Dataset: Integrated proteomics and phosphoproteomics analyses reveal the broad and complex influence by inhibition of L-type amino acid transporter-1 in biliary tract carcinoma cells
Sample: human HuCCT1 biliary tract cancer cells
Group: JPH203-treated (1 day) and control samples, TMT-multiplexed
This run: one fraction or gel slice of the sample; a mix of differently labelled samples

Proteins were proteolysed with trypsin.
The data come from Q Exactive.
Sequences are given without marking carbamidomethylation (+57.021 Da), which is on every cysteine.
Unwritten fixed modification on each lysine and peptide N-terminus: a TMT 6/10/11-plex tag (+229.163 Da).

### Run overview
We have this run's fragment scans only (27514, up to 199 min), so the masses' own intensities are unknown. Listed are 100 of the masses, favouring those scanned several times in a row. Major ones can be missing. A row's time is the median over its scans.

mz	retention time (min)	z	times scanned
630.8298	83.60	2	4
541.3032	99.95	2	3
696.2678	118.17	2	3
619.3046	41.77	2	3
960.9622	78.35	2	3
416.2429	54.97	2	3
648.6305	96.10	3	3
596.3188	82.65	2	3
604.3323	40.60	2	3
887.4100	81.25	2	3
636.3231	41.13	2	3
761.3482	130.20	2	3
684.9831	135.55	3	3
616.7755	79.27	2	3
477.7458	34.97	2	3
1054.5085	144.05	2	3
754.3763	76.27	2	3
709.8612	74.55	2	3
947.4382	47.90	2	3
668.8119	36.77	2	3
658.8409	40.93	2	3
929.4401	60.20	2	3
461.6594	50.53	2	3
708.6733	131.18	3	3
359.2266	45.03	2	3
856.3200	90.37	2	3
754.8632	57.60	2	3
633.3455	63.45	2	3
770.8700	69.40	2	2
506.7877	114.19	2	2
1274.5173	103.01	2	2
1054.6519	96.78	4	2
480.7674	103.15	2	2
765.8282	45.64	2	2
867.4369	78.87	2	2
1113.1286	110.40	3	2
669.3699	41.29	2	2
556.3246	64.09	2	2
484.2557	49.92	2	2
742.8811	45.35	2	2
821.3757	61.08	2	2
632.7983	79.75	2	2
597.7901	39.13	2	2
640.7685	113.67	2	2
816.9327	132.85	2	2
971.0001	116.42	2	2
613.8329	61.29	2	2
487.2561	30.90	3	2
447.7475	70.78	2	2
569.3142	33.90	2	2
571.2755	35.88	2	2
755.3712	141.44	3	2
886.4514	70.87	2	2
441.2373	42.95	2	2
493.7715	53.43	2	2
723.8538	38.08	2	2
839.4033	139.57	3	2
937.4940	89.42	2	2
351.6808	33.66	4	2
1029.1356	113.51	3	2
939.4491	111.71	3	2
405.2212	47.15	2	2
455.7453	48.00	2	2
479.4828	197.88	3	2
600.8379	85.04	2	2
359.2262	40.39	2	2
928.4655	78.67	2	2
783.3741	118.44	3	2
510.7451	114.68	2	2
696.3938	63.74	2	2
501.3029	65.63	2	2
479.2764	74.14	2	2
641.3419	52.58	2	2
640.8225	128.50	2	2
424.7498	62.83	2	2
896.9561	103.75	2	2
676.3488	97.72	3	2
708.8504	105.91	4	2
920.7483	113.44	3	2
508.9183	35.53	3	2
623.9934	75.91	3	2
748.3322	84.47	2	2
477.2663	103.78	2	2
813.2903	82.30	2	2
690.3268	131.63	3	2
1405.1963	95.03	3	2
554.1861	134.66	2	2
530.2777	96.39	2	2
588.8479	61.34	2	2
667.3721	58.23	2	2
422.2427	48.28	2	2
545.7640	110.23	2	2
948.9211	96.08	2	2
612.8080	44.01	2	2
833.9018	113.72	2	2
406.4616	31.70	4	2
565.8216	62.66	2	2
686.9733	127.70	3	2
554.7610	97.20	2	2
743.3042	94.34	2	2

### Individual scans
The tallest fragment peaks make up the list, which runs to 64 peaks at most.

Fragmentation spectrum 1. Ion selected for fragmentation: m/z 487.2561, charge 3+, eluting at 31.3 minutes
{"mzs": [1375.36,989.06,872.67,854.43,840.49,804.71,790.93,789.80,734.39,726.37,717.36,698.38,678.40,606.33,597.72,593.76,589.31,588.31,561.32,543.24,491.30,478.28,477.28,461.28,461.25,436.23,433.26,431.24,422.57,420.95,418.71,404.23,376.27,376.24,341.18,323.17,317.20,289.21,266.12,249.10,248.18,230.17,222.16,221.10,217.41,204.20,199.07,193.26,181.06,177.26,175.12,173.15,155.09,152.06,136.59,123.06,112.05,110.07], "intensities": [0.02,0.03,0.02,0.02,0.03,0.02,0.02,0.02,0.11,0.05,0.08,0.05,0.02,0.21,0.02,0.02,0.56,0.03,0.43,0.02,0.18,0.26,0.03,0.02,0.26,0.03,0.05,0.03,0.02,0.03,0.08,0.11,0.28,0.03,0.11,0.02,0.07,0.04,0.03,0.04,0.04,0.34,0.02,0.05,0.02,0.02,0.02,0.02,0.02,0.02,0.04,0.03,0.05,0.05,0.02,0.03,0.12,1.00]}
Interpreted peaks: 376.27 y1 | 491.30 y2 | 606.33 y3 | 734.39 y4 | 436.23 y5^2 | 317.20 b1 | 404.23 b2 | 461.25 b3 | 589.31 b4 | 726.37 b5 | 854.43 b6 | 588.31 y3-H2O | 717.36 y4-NH3 | 418.71 b6-H2O^2 | 289.21 a1 | 376.24 a2 | 433.26 a3 | 561.32 a4 | 698.38 a5 | 266.12 int(QH) | 110.07 imm(H) | 230.17 intact tag
Best candidate: SSGQHQN(+0.98)DK
Chance of being right: 0.99
Source protein: Basigin (BSG, P35613)

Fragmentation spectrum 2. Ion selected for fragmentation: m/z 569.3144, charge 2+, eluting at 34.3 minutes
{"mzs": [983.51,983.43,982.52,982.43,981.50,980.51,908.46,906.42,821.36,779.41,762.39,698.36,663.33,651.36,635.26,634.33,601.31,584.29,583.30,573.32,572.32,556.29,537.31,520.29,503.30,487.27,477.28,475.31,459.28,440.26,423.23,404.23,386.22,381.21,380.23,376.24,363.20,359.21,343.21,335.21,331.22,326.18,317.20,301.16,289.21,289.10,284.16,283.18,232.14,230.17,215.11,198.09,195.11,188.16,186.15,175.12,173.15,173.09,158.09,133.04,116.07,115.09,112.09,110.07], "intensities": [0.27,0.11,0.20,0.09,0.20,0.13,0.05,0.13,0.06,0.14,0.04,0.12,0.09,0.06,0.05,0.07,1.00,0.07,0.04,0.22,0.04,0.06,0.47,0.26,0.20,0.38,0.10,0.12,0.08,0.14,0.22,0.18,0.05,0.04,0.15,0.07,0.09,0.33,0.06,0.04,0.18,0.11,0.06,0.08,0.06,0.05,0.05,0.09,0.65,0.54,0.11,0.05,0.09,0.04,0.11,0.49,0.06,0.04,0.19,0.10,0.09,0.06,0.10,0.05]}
Interpreted peaks: 175.12 y1 | 343.21 y3 | 440.26 y4 | 537.31 y5 | 651.36 y6 | 326.18 y6^2 | 779.41 y7 | 359.21 b1 | 487.27 b2 | 601.31 b3 | 698.36 b4 | 158.09 y1-NH3 | 423.23 y4-NH3 | 520.29 y5-NH3 | 634.33 y6-NH3 | 762.39 y7-NH3 | 583.30 b3-H2O | 584.29 b3-NH3 | 331.22 a1 | 459.28 a2 | 573.32 a3 | 195.11 int(PP) | 363.20 int(PPPA) | 112.09 imm(R-NH3) | 230.17 intact tag
Best candidate: EQNPPPAR
Chance of being right: 0.99
Source protein: TP53-binding protein 1 (TP53BP1, Q12888)

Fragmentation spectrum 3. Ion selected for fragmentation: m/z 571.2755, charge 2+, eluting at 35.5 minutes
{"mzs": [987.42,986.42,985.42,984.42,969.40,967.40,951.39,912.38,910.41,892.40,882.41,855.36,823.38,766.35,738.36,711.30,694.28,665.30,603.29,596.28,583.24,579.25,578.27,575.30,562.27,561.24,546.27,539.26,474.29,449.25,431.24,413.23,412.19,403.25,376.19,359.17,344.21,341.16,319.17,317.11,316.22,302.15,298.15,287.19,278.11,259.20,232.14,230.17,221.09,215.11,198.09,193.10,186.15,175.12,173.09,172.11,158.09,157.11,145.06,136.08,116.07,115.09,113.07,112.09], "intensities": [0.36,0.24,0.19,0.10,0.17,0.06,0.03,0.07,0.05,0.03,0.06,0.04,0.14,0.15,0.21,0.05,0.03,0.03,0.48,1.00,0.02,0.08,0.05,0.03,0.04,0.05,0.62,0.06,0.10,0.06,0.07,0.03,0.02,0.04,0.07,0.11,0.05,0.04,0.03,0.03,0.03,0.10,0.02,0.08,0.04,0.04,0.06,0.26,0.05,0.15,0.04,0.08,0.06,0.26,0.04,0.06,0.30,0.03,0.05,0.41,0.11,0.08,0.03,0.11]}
Interpreted peaks: 175.12 y1 | 232.14 y2 | 319.17 y3 | 376.19 y4 | 539.26 y5 | 596.28 y6 | 711.30 y7 | 855.36 y9 | 287.19 b1 | 344.21 b2 | 431.24 b3 | 546.27 b4 | 603.29 b5 | 766.35 b6 | 823.38 b7 | 910.41 b8 | 157.11 y1-H2O | 158.09 y1-NH3 | 215.11 y2-NH3 | 302.15 y3-NH3 | 359.17 y4-NH3 | 578.27 y6-H2O | 579.25 y6-NH3 | 694.28 y7-NH3 | 413.23 b3-H2O | 892.40 b8-H2O | 259.20 a1 | 316.22 a2 | 403.25 a3 | 575.30 a5 | 738.36 a6 | 882.41 a8 | 562.27 precursor-H2O^2 | 145.06 int(GS) | 193.10 int(GY-CO) | 221.09 int(GY) | 278.11 int(GYG) | 317.11 int(GSDG) | 112.09 imm(R-NH3) | 136.08 imm(Y) | 230.17 intact tag
Best candidate: GGSDGYGSGR
Chance of being right: 0.99
Source protein: Heterogeneous nuclear ribonucleoproteins A2/B1 (HNRNPA2B1, P22626)

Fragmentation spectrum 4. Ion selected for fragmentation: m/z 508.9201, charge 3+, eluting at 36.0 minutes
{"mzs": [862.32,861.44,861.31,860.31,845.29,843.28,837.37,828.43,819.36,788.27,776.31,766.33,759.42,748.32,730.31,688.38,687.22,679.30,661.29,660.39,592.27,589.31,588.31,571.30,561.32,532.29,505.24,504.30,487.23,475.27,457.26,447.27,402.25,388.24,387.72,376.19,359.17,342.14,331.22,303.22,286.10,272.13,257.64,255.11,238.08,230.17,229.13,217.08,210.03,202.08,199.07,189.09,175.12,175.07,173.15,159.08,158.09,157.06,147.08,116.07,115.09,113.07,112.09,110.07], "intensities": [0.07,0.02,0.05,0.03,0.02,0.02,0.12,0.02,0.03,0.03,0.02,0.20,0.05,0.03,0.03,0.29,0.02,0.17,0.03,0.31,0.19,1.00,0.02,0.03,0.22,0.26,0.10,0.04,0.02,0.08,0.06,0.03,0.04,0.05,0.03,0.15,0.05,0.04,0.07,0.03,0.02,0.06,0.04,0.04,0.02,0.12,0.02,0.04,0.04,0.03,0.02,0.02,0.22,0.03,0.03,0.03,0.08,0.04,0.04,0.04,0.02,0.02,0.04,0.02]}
Interpreted peaks: 175.12 y1 | 376.19 y3 | 505.24 y4 | 592.27 y5 | 679.30 y6 | 766.33 y7 | 837.37 y8 | 331.22 b1 | 388.24 b2 | 475.27 b3 | 532.29 b4 | 589.31 b5 | 688.38 b6 | 759.42 b7 | 158.09 y1-NH3 | 272.13 y2-NH3 | 359.17 y3-NH3 | 487.23 y4-H2O | 661.29 y6-H2O | 748.32 y7-H2O | 819.36 y8-H2O | 457.26 b3-H2O | 571.30 b5-H2O | 828.43 b8-H2O | 303.22 a1 | 447.27 a3 | 504.30 a4 | 561.32 a5 | 660.39 a6 | 147.08 int(SS-CO) | 157.06 int(SS-H2O) | 159.08 int(AS) | 175.07 int(SS) | 189.09 int(SE-CO) | 199.07 int(SE-H2O) | 202.08 int(SN) | 217.08 int(SE) | 112.09 imm(R-NH3) | 230.17 intact tag
Best candidate: TGSGGVASSSESNR
Chance of being right: 0.99
Source protein: Splicing factor 3A subunit 2 (SF3A2, Q15428)

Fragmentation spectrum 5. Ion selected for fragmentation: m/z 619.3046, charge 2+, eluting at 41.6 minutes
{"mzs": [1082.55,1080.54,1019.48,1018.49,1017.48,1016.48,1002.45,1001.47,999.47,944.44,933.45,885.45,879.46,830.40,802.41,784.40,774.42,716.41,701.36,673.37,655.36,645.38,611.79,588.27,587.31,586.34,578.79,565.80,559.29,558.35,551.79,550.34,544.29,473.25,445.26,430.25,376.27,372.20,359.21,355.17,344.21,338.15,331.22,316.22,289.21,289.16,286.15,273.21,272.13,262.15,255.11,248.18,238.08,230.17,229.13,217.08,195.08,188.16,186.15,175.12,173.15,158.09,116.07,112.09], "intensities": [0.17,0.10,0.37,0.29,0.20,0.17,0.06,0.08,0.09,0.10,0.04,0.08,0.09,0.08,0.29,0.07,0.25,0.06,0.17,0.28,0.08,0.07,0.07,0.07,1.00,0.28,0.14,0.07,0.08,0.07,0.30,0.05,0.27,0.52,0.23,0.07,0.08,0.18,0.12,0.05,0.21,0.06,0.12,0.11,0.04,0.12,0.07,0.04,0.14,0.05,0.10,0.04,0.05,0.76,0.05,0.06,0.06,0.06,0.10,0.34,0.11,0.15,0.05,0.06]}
Interpreted peaks: 175.12 y1 | 289.16 y2 | 344.21 b1 | 473.25 b2 | 586.34 b3 | 673.37 b4 | 802.41 b5 | 158.09 y1-NH3 | 272.13 y2-NH3 | 372.20 y3-CH4SO | 588.27 y5-CH4SO | 701.36 y6-CH4SO | 830.40 y7-CH4SO | 655.36 b4-H2O | 784.40 b5-H2O | 885.45 b6-CH4SO | 316.22 a1 | 445.26 a2 | 558.35 a3 | 645.38 a4 | 774.42 a5 | 587.31 precursor-CH4SO^2 | 112.09 imm(R-NH3) | 230.17 intact tag
Best candidate: NEISEM(+15.99)NR
Chance of being right: 0.99
Source protein: Keratin, type II cytoskeletal 7 (KRT7, P08729) (or a close relative)

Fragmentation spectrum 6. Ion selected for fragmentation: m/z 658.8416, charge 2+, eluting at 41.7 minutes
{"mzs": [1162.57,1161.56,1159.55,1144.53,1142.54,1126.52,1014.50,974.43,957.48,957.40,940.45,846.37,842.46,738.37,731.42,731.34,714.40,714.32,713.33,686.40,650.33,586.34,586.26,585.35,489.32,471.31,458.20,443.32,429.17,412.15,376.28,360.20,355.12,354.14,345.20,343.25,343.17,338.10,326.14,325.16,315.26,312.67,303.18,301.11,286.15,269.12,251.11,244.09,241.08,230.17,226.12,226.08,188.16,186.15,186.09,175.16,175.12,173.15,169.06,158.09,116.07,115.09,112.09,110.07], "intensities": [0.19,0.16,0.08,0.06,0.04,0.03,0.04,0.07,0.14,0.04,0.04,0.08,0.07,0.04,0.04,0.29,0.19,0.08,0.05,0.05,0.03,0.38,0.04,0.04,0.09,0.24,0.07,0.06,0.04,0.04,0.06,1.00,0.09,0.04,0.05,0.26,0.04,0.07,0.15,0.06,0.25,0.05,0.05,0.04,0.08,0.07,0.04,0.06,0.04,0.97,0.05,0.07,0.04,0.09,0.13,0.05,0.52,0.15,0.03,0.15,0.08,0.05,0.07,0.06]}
Interpreted peaks: 175.12 y1 | 303.18 y2 | 360.20 y3 | 731.34 y6 | 846.37 y7 | 974.43 y8 | 343.25 b1 | 471.31 b2 | 586.34 b3 | 714.40 b4 | 842.46 b5 | 957.48 b6 | 1014.50 b7 | 158.09 y1-NH3 | 286.15 y2-NH3 | 343.17 y3-NH3 | 458.20 y4-NH3 | 586.26 y5-NH3 | 714.32 y6-NH3 | 957.40 y8-NH3 | 940.45 b6-NH3 | 315.26 a1 | 443.32 a2 | 686.40 a4 | 650.33 precursor-NH3^2 | 186.09 int(GQ) | 244.09 int(QN(+0.98)) | 301.11 int(QN(+0.98)G) | 429.17 int(QQN(+0.98)G) | 112.09 imm(R-NH3) | 230.17 intact tag
Best candidate: LQN(+0.98)QQN(+0.98)GQR
Chance of being right: 0.99
Source protein: Mitochondrial glutamate carrier 1 (SLC25A22, Q9H936)

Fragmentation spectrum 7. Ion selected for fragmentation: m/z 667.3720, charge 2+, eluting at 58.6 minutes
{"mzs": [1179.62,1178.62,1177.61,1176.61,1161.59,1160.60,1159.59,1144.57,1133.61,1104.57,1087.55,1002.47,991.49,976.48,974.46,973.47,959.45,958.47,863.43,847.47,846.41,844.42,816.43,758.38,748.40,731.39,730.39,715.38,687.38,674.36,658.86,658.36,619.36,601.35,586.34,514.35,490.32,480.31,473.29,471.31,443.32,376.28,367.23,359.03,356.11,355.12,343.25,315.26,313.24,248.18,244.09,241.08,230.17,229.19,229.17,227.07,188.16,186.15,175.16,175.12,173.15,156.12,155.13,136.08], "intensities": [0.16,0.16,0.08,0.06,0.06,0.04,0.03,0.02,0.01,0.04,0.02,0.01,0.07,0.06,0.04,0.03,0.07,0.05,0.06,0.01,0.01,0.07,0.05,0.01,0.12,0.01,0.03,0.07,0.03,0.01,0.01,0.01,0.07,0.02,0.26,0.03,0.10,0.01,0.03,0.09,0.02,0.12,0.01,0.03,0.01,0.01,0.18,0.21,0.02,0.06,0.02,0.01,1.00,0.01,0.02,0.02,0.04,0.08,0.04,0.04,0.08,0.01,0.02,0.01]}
Interpreted peaks: 376.28 y1 | 490.32 y2 | 619.36 y3 | 748.40 y4 | 863.43 y5 | 991.49 y6 | 343.25 b1 | 471.31 b2 | 586.34 b3 | 715.38 b4 | 844.42 b5 | 958.47 b6 | 473.29 y2-NH3 | 601.35 y3-H2O | 730.39 y4-H2O | 846.41 y5-NH3 | 973.47 y6-H2O | 974.46 y6-NH3 | 315.26 a1 | 443.32 a2 | 687.38 a4 | 816.43 a5 | 658.36 precursor-H2O^2 | 658.86 precursor-NH3^2 | 230.17 intact tag
Best candidate: IQDEENK
Chance of being right: 0.99
Source protein: ERO1-like protein alpha (ERO1A, Q96HE7)

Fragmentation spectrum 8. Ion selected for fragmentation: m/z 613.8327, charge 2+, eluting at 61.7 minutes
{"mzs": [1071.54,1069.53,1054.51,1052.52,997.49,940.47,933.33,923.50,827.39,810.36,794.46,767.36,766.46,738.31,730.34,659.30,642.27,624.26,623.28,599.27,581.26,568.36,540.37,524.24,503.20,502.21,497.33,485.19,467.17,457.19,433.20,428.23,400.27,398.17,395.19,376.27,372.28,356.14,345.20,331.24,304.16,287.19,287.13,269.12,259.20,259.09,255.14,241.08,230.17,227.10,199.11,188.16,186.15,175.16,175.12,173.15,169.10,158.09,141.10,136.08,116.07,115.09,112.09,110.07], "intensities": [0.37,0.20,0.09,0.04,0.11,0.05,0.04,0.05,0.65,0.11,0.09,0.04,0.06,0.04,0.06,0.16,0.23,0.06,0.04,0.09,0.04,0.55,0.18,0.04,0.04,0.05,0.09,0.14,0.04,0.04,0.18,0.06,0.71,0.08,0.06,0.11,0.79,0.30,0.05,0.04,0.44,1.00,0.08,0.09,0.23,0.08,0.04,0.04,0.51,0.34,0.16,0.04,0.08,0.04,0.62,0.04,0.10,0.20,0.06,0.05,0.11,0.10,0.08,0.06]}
Interpreted peaks: 175.12 y1 | 304.16 y2 | 433.20 y3 | 659.30 y5 | 730.34 y6 | 827.39 y7 | 940.47 y8 | 287.19 b1 | 400.27 b2 | 497.33 b3 | 568.36 b4 | 794.46 b6 | 923.50 b7 | 158.09 y1-NH3 | 287.13 y2-NH3 | 642.27 y5-NH3 | 810.36 y7-NH3 | 259.20 a1 | 372.28 a2 | 540.37 a4 | 766.46 a6 | 141.10 int(PA-CO) | 169.10 int(PA) | 199.11 int(PE-CO) | 227.10 int(PE) | 241.08 int(EE-H2O) | 259.09 int(EE) | 356.14 int(PEE) | 395.19 int(PAPE) | 485.19 int(PEEE) | 524.24 int(PAPEE) | 112.09 imm(R-NH3) | 230.17 intact tag
Best candidate: GIPAPEEER
Chance of being right: 0.99
Source protein: Activator of 90 kDa heat shock protein ATPase homolog 1 (AHSA1, O95433)

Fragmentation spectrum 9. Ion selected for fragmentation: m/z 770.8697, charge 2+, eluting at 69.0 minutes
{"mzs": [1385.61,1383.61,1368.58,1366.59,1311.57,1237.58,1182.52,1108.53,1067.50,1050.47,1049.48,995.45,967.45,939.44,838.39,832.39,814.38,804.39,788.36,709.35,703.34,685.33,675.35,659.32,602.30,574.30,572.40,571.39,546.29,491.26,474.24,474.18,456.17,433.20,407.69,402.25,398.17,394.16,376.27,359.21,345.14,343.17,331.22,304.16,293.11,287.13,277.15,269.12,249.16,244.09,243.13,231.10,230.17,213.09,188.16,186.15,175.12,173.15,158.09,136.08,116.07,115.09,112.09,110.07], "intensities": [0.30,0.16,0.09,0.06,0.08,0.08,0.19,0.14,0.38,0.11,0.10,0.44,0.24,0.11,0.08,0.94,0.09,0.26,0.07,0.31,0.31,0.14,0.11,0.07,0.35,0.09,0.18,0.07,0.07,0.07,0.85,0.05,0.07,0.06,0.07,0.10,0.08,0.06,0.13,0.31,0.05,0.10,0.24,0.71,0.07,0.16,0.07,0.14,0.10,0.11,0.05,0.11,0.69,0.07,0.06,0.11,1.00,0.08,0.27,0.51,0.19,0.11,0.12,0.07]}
Interpreted peaks: 175.12 y1 | 304.16 y2 | 433.20 y3 | 546.29 y4 | 709.35 y5 | 838.39 y6 | 939.44 y7 | 1067.50 y8 | 1182.52 y9 | 359.21 b1 | 474.24 b2 | 602.30 b3 | 703.34 b4 | 832.39 b5 | 995.45 b6 | 1108.53 b7 | 1237.58 b8 | 158.09 y1-NH3 | 287.13 y2-NH3 | 1049.48 y8-H2O | 1050.47 y8-NH3 | 685.33 b4-H2O | 814.38 b5-H2O | 331.22 a1 | 574.30 a3 | 675.35 a4 | 804.39 a5 | 967.45 a6 | 213.09 int(TE-H2O) | 231.10 int(TE) | 243.13 int(LE) | 244.09 int(DQ) | 249.16 int(YL-CO) | 277.15 int(YL) | 293.11 int(EY) | 345.14 int(DQT) | 394.16 int(TEY) | 474.18 int(DQTE) | 112.09 imm(R-NH3) | 136.08 imm(Y) | 230.17 intact tag
Best candidate: EDQTEYLEER
Chance of being right: 0.99
Source protein: Heat shock protein HSP 90-alpha (HSP90AA1, P07900) (or a close relative)

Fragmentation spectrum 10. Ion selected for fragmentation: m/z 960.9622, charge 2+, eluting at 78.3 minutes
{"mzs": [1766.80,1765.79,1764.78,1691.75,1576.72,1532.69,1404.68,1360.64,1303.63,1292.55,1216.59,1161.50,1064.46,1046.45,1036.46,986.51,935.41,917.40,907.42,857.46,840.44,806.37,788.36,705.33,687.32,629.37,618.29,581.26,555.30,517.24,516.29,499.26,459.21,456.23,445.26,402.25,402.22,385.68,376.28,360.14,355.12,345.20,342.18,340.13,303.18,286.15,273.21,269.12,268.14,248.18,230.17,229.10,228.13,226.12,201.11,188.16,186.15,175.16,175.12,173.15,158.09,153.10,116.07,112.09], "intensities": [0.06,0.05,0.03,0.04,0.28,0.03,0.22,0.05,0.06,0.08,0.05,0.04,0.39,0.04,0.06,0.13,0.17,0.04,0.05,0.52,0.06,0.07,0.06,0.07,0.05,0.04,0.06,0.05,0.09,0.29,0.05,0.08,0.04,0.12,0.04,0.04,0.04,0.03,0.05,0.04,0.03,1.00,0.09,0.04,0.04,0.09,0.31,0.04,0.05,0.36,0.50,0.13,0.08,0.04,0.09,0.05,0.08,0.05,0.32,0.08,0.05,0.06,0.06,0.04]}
Interpreted peaks: 175.12 y1 | 303.18 y2 | 402.25 y3 | 516.29 y4 | 629.37 y5 | 857.46 y7 | 986.51 y8 | 1216.59 y10 | 1303.63 y11 | 1404.68 y12 | 1576.72 y14 | 345.20 b1 | 402.22 b2 | 517.24 b3 | 618.29 b4 | 705.33 b5 | 806.37 b6 | 935.41 b7 | 1064.46 b8 | 1161.50 b9 | 1292.55 b10 | 158.09 y1-NH3 | 286.15 y2-NH3 | 499.26 y4-NH3 | 840.44 y7-NH3 | 687.32 b5-H2O | 788.36 b6-H2O | 917.40 b7-H2O | 1046.45 b8-H2O | 907.42 a7 | 1036.46 a8 | 201.11 int(PM-CO) | 228.13 int(LN) | 229.10 int(PM) | 342.18 int(PML) | 360.14 int(TEE) | 456.23 int(PMLN) | 555.30 int(PMLNV) | 112.09 imm(R-NH3) | 230.17 intact tag
Best candidate: N(+0.98)GDTSTEEPMLNVQR
Chance of being right: 0.99
Source protein: Small ribosomal subunit protein mS34 (MRPS34, P82930)

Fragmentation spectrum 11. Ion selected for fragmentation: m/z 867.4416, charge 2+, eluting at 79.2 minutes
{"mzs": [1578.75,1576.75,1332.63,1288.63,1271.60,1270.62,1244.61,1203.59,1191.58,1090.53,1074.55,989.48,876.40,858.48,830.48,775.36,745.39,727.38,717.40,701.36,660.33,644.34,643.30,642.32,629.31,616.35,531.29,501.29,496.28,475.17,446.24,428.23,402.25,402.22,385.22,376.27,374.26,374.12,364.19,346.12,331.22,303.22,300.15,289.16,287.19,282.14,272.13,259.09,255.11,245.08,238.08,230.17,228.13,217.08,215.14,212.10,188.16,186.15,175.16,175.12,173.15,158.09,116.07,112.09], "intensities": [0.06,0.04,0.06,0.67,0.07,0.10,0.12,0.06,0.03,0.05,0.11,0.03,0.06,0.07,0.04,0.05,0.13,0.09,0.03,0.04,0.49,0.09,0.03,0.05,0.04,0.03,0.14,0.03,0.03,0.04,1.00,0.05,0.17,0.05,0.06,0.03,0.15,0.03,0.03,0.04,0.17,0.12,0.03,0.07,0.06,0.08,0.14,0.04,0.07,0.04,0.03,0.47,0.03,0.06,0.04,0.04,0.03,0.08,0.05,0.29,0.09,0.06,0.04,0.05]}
Interpreted peaks: 175.12 y1 | 289.16 y2 | 402.25 y3 | 531.29 y4 | 660.33 y5 | 775.36 y6 | 876.40 y7 | 989.48 y8 | 1090.53 y9 | 1191.58 y10 | 1288.63 y11 | 331.22 b1 | 446.24 b2 | 644.34 b4 | 745.39 b5 | 858.48 b6 | 1074.55 b8 | 1203.59 b9 | 1332.63 b10 | 158.09 y1-NH3 | 272.13 y2-NH3 | 385.22 y3-NH3 | 642.32 y5-H2O | 643.30 y5-NH3 | 1270.62 y11-H2O | 1271.60 y11-NH3 | 428.23 b2-H2O | 727.38 b5-H2O | 303.22 a1 | 616.35 a4 | 717.40 a5 | 830.48 a6 | 215.14 int(TL) | 217.08 int(TD) | 228.13 int(IN) | 245.08 int(DE) | 259.09 int(EE) | 282.14 int(PTT-H2O) | 300.15 int(PTT) | 346.12 int(TDE) | 374.12 int(DEE) | 475.17 int(TDEE) | 629.31 int(PTTLTD) | 112.09 imm(R-NH3) | 230.17 intact tag
Best candidate: TDPTTLTDEEINR
Chance of being right: 0.99
Source protein: C-1-tetrahydrofolate synthase, cytoplasmic (MTHFD1, P11586)

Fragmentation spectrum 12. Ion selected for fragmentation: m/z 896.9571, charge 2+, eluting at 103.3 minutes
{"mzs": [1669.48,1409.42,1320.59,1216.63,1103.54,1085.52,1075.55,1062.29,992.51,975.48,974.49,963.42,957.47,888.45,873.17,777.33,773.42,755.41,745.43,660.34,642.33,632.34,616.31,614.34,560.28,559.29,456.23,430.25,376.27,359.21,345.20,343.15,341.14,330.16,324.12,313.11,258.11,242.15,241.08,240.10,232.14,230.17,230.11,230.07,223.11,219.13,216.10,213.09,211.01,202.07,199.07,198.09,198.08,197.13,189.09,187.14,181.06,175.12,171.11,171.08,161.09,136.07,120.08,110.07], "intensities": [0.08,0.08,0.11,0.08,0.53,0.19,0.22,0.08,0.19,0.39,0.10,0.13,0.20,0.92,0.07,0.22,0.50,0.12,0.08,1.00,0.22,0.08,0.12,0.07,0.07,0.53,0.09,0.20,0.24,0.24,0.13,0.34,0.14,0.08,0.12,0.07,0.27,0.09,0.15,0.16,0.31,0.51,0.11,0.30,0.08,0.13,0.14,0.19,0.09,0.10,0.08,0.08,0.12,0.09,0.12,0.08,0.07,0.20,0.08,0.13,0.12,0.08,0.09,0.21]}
Interpreted peaks: 219.13 y2 | 359.21 b1 | 430.25 b2 | 559.29 b3 | 660.34 b4 | 773.42 b5 | 888.45 b6 | 975.48 b7 | 1103.54 b8 | 1216.63 b9 | 642.33 b4-H2O | 755.41 b5-H2O | 957.47 b7-H2O | 1085.52 b8-H2O | 632.34 a4 | 745.43 a5 | 1075.55 a8 | 161.09 int(TS-CO) | 171.08 int(TS-H2O) | 189.09 int(TS) | 198.09 int(SQ-H2O) | 216.10 int(SQ) | 230.11 int(QE-CO) | 240.10 int(QE-H2O) | 242.15 int(QI) | 258.11 int(QE) | 330.16 int(TLD) | 230.17 intact tag
Best candidate: EAQ(+0.98)TLDSQIQETSI
Chance of being right: 0.99
Source protein: Microtubule-associated protein 4 (MAP4, P27816)

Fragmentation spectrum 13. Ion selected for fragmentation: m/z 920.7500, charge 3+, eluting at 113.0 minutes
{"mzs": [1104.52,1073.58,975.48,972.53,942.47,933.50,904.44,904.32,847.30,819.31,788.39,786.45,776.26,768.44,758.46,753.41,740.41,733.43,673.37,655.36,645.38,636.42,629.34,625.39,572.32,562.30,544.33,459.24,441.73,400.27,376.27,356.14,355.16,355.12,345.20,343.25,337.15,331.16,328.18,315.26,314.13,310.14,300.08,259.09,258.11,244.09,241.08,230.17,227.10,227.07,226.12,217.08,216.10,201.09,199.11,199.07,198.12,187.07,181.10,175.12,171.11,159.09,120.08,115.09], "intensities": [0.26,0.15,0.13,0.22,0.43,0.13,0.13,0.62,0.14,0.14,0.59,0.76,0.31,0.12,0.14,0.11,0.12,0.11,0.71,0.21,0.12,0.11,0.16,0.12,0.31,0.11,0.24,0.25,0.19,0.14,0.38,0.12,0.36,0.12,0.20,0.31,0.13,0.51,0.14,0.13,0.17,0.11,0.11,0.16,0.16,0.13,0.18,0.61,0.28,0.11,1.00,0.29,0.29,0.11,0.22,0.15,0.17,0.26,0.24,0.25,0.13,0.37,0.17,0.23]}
Interpreted peaks: 331.16 y3 | 345.20 b1 | 459.24 b2 | 572.32 b3 | 673.37 b4 | 786.45 b5 | 972.53 b6 | 1073.58 b7 | 216.10 y2-H2O | 217.08 y2-NH3 | 314.13 y3-NH3 | 655.36 b4-H2O | 768.44 b5-H2O | 544.33 a3 | 645.38 a4 | 758.46 a5 | 244.09 int(N(+0.98)AG) | 258.11 int(AGE) | 337.15 int(EPQ-H2O) | 355.16 int(EPQ) | 356.14 int(PQ(+0.98)E) | 159.09 imm(W) | 230.17 intact tag
Best candidate: DNLTLWTADN(+0.98)AGEEGGEAPQ(+0.98)EPQS
Chance of being right: 0.65
Alternative assignments: DNLTLWTADN(+0.98)AGEEGGEAPQEPQS at M+1 (0.10); none of these (0.25)
A deamidated peptide is hard to tell from a heavier isotope of the unmodified one.
Source protein: 14-3-3 protein sigma (SFN, P31947), if the peptide is right

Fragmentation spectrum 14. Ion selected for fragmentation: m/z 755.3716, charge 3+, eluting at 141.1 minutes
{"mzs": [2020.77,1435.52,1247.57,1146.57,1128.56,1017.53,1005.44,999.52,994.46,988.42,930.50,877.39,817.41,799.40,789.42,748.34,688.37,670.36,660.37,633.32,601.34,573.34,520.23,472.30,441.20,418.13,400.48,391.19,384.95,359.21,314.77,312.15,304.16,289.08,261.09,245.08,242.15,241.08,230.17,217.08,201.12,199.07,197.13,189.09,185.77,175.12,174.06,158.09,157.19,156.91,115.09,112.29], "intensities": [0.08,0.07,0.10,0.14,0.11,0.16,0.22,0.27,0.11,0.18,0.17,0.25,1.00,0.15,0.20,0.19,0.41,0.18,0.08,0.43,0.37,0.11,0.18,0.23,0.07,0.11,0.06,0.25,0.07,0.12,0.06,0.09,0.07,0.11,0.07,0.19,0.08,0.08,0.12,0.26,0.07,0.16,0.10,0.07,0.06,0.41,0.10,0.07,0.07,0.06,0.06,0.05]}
Interpreted peaks: 175.12 y1 | 304.16 y2 | 391.19 y3 | 520.23 y4 | 633.32 y5 | 748.34 y6 | 877.39 y7 | 1005.44 y8 | 1247.57 y10 | 359.21 b1 | 472.30 b2 | 601.34 b3 | 688.37 b4 | 817.41 b5 | 930.50 b6 | 1017.53 b7 | 1146.57 b8 | 158.09 y1-NH3 | 988.42 y8-NH3 | 670.36 b4-H2O | 799.40 b5-H2O | 999.52 b7-H2O | 1128.56 b8-H2O | 573.34 a3 | 660.37 a4 | 789.42 a5 | 189.09 int(ES-CO) | 199.07 int(ES-H2O) | 201.12 int(IS) | 217.08 int(ES) | 242.15 int(LQ) | 245.08 int(ED) | 230.17 intact tag
Best candidate: ELESQ(+0.98)ISELQEDLESER
Chance of being right: 0.99
Source protein: Myosin-9 (MYH9, P35579)

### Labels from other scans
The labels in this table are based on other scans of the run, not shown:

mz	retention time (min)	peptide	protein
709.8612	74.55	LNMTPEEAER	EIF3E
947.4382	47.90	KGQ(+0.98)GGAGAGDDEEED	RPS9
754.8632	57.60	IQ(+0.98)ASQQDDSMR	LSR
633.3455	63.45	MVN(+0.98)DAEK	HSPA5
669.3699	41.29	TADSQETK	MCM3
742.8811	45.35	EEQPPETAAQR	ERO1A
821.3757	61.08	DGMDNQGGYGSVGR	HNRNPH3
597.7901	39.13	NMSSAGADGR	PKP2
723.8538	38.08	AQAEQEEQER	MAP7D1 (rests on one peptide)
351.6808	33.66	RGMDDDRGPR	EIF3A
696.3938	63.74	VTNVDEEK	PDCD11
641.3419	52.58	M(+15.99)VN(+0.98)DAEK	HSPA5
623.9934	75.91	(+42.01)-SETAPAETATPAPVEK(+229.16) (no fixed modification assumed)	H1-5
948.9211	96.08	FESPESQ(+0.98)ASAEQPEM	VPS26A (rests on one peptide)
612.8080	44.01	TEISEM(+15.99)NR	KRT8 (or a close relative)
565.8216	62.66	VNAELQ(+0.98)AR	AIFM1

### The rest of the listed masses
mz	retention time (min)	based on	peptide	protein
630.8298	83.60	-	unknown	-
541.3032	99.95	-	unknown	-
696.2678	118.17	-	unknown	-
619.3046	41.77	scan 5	NEISEM(+15.99)NR	KRT7 (or a close relative)
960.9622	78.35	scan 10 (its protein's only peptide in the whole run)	N(+0.98)GDTSTEEPMLNVQR	MRPS34 (rests on one peptide)
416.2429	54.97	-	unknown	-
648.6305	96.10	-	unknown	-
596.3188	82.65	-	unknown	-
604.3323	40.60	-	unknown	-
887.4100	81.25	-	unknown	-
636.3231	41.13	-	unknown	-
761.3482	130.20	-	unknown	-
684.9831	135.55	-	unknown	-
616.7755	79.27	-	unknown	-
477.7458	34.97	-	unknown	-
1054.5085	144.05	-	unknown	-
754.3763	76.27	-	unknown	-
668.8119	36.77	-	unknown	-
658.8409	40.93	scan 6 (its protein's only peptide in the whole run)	LQN(+0.98)QQN(+0.98)GQR	SLC25A22 (rests on one peptide)
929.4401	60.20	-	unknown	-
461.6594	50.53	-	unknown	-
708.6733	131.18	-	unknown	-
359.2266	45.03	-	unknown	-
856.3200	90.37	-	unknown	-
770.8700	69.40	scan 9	EDQTEYLEER	HSP90AA1 (or a close relative)
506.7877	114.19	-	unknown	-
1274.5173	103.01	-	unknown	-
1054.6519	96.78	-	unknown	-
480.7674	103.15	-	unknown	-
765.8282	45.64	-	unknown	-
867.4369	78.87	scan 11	TDPTTLTDEEINR	MTHFD1
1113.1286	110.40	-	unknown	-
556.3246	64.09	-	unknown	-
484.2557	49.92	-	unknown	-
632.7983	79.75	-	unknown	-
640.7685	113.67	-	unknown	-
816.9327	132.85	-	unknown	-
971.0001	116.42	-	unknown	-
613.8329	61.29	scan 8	GIPAPEEER	AHSA1
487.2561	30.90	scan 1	SSGQHQN(+0.98)DK	BSG
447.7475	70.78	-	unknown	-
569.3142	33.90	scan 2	EQNPPPAR	TP53BP1
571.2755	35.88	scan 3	GGSDGYGSGR	HNRNPA2B1
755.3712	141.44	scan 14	ELESQ(+0.98)ISELQEDLESER	MYH9
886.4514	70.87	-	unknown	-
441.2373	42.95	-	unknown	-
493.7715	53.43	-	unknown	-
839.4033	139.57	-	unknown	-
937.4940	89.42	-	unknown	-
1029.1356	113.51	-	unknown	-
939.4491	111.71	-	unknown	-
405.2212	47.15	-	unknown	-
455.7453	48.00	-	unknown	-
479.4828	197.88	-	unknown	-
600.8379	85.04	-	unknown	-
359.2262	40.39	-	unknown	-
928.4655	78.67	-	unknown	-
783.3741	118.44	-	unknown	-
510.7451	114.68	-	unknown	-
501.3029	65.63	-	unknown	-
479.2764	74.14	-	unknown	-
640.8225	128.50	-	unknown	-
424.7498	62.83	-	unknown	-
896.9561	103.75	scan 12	EAQ(+0.98)TLDSQIQETSI	MAP4
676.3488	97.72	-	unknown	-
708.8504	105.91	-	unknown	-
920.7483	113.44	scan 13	DNLTLWTADN(+0.98)AGEEGGEAPQ(+0.98)EPQS (uncertain)	SFN, if the peptide is right
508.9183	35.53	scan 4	TGSGGVASSSESNR	SF3A2
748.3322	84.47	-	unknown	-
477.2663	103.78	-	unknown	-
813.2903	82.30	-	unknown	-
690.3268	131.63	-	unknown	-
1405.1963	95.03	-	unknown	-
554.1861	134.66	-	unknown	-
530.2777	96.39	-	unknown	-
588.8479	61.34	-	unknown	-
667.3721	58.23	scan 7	IQDEENK	ERO1A
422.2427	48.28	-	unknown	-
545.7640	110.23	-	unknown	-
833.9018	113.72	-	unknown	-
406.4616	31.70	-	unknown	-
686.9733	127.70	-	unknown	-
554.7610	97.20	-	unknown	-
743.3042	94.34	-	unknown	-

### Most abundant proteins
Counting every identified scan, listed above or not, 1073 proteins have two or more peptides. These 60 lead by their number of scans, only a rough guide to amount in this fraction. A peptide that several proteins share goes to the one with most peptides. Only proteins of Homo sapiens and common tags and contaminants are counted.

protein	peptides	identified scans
Plectin (PLEC, Q15149)	109	184
Heat shock protein HSP 90-alpha (HSP90AA1, P07900)	26	71
Myosin-9 (MYH9, P35579)	33	70
Keratin, type II cytoskeletal 7 (KRT7, P08729)	16	52
Keratin, type I cytoskeletal 19 (KRT19, P08727)	17	50
Keratin, type I cytoskeletal 18 (KRT18, P05783)	16	49
Protein disulfide-isomerase (P4HB, P07237)	14	49
Actin, cytoplasmic 2 (ACTG1, P63261) (or a close relative)	11	46
Nucleophosmin (NPM1, P06748)	25	44
Endoplasmin (HSP90B1, P14625)	14	44
Prelamin-A/C (LMNA, P02545)	23	43
Filamin-A (FLNA, P21333)	25	41
Nucleolin (NCL, P19338)	14	39
Annexin A2 (ANXA2, P07355)	11	38
Vimentin (VIM, P08670)	13	34
Eukaryotic translation initiation factor 3 subunit A (EIF3A, Q14152)	21	31
Calnexin (CANX, P27824)	13	31
17S U2 SnRNP complex component HTATSF1 (HTATSF1, O43719)	22	30
Filamin-B (FLNB, O75369)	17	30
Heat shock protein HSP 90-beta (HSP90AB1, P08238)	14	30
Protein-glutamine gamma-glutamyltransferase 2 (TGM2, P21980)	12	30
Heterogeneous nuclear ribonucleoprotein K (HNRNPK, P61978)	8	30
Heterogeneous nuclear ribonucleoprotein U (HNRNPU, Q00839)	12	29
Zinc finger protein 185 (ZNF185, O15231)	12	29
Stress-70 protein, mitochondrial (HSPA9, P38646)	11	29
DNA-dependent protein kinase catalytic subunit (PRKDC, P78527)	14	27
Alpha-actinin-1 (ACTN1, P12814)	9	27
Lamin-B1 (LMNB1, P20700)	11	26
Keratin, type II cytoskeletal 8 (KRT8, P05787)	10	26
Ribosome-binding protein 1 (RRBP1, Q9P2E9)	16	25
Tropomyosin alpha-1 chain (TPM1, P09493)	13	25
Heterogeneous nuclear ribonucleoproteins C1/C2 (HNRNPC, P07910)	8	25
Calmodulin-1 (CALM1, P0DP23)	8	24
Transitional endoplasmic reticulum ATPase (VCP, P55072)	14	23
Spectrin beta chain, non-erythrocytic 1 (SPTBN1, Q01082)	13	23
Proliferation marker protein Ki-67 (MKI67, P46013)	17	22
Cytoplasmic dynein 1 heavy chain 1 (DYNC1H1, Q14204)	16	22
Isoform 2 of Tropomyosin alpha-3 chain (TPM3, P06753-2)	9	22
Spectrin alpha chain, non-erythrocytic 1 (SPTAN1, Q13813)	18	21
Aspartyl/asparaginyl beta-hydroxylase (ASPH, Q12797)	6	21
Neuroblast differentiation-associated protein AHNAK (AHNAK, Q09666)	12	20
Thrombospondin-1 (THBS1, P07996)	11	20
SWI/SNF-related matrix-associated actin-dependent regulator of chromatin subfamily A member 5 (SMARCA5, O60264)	8	20
Prothymosin alpha (PTMA, P06454)	4	20
Desmoplakin (DSP, P15924)	17	19
Lamin-B2 (LMNB2, Q03252)	13	19
Heterogeneous nuclear ribonucleoproteins A2/B1 (HNRNPA2B1, P22626)	8	19
Heat shock cognate 71 kDa protein (HSPA8, P11142)	7	19
Heterogeneous nuclear ribonucleoprotein M (HNRNPM, P52272)	12	18
Tight junction protein 1 (TJP1, Q07157)	9	18
Ubiquitin-ribosomal protein eL40 fusion protein (UBA52, P62987) (or a close relative)	2	18
Bcl-2-associated transcription factor 1 (BCLAF1, Q9NYF8)	14	17
Eukaryotic translation initiation factor 4 gamma 1 (EIF4G1, Q04637)	13	17
E3 SUMO-protein ligase RanBP2 (RANBP2, P49792)	12	17
Laminin subunit beta-3 (LAMB3, Q13751)	12	17
Heterogeneous nuclear ribonucleoprotein U-like protein 2 (HNRNPUL2, Q1KMD3)	10	17
Moesin (MSN, P26038)	9	17
Alpha-actinin-4 (ACTN4, O43707)	6	17
Serine/arginine-rich splicing factor 2 (SRSF2, Q01130)	4	17
Nuclear mitotic apparatus protein 1 (NUMA1, Q14980)	12	16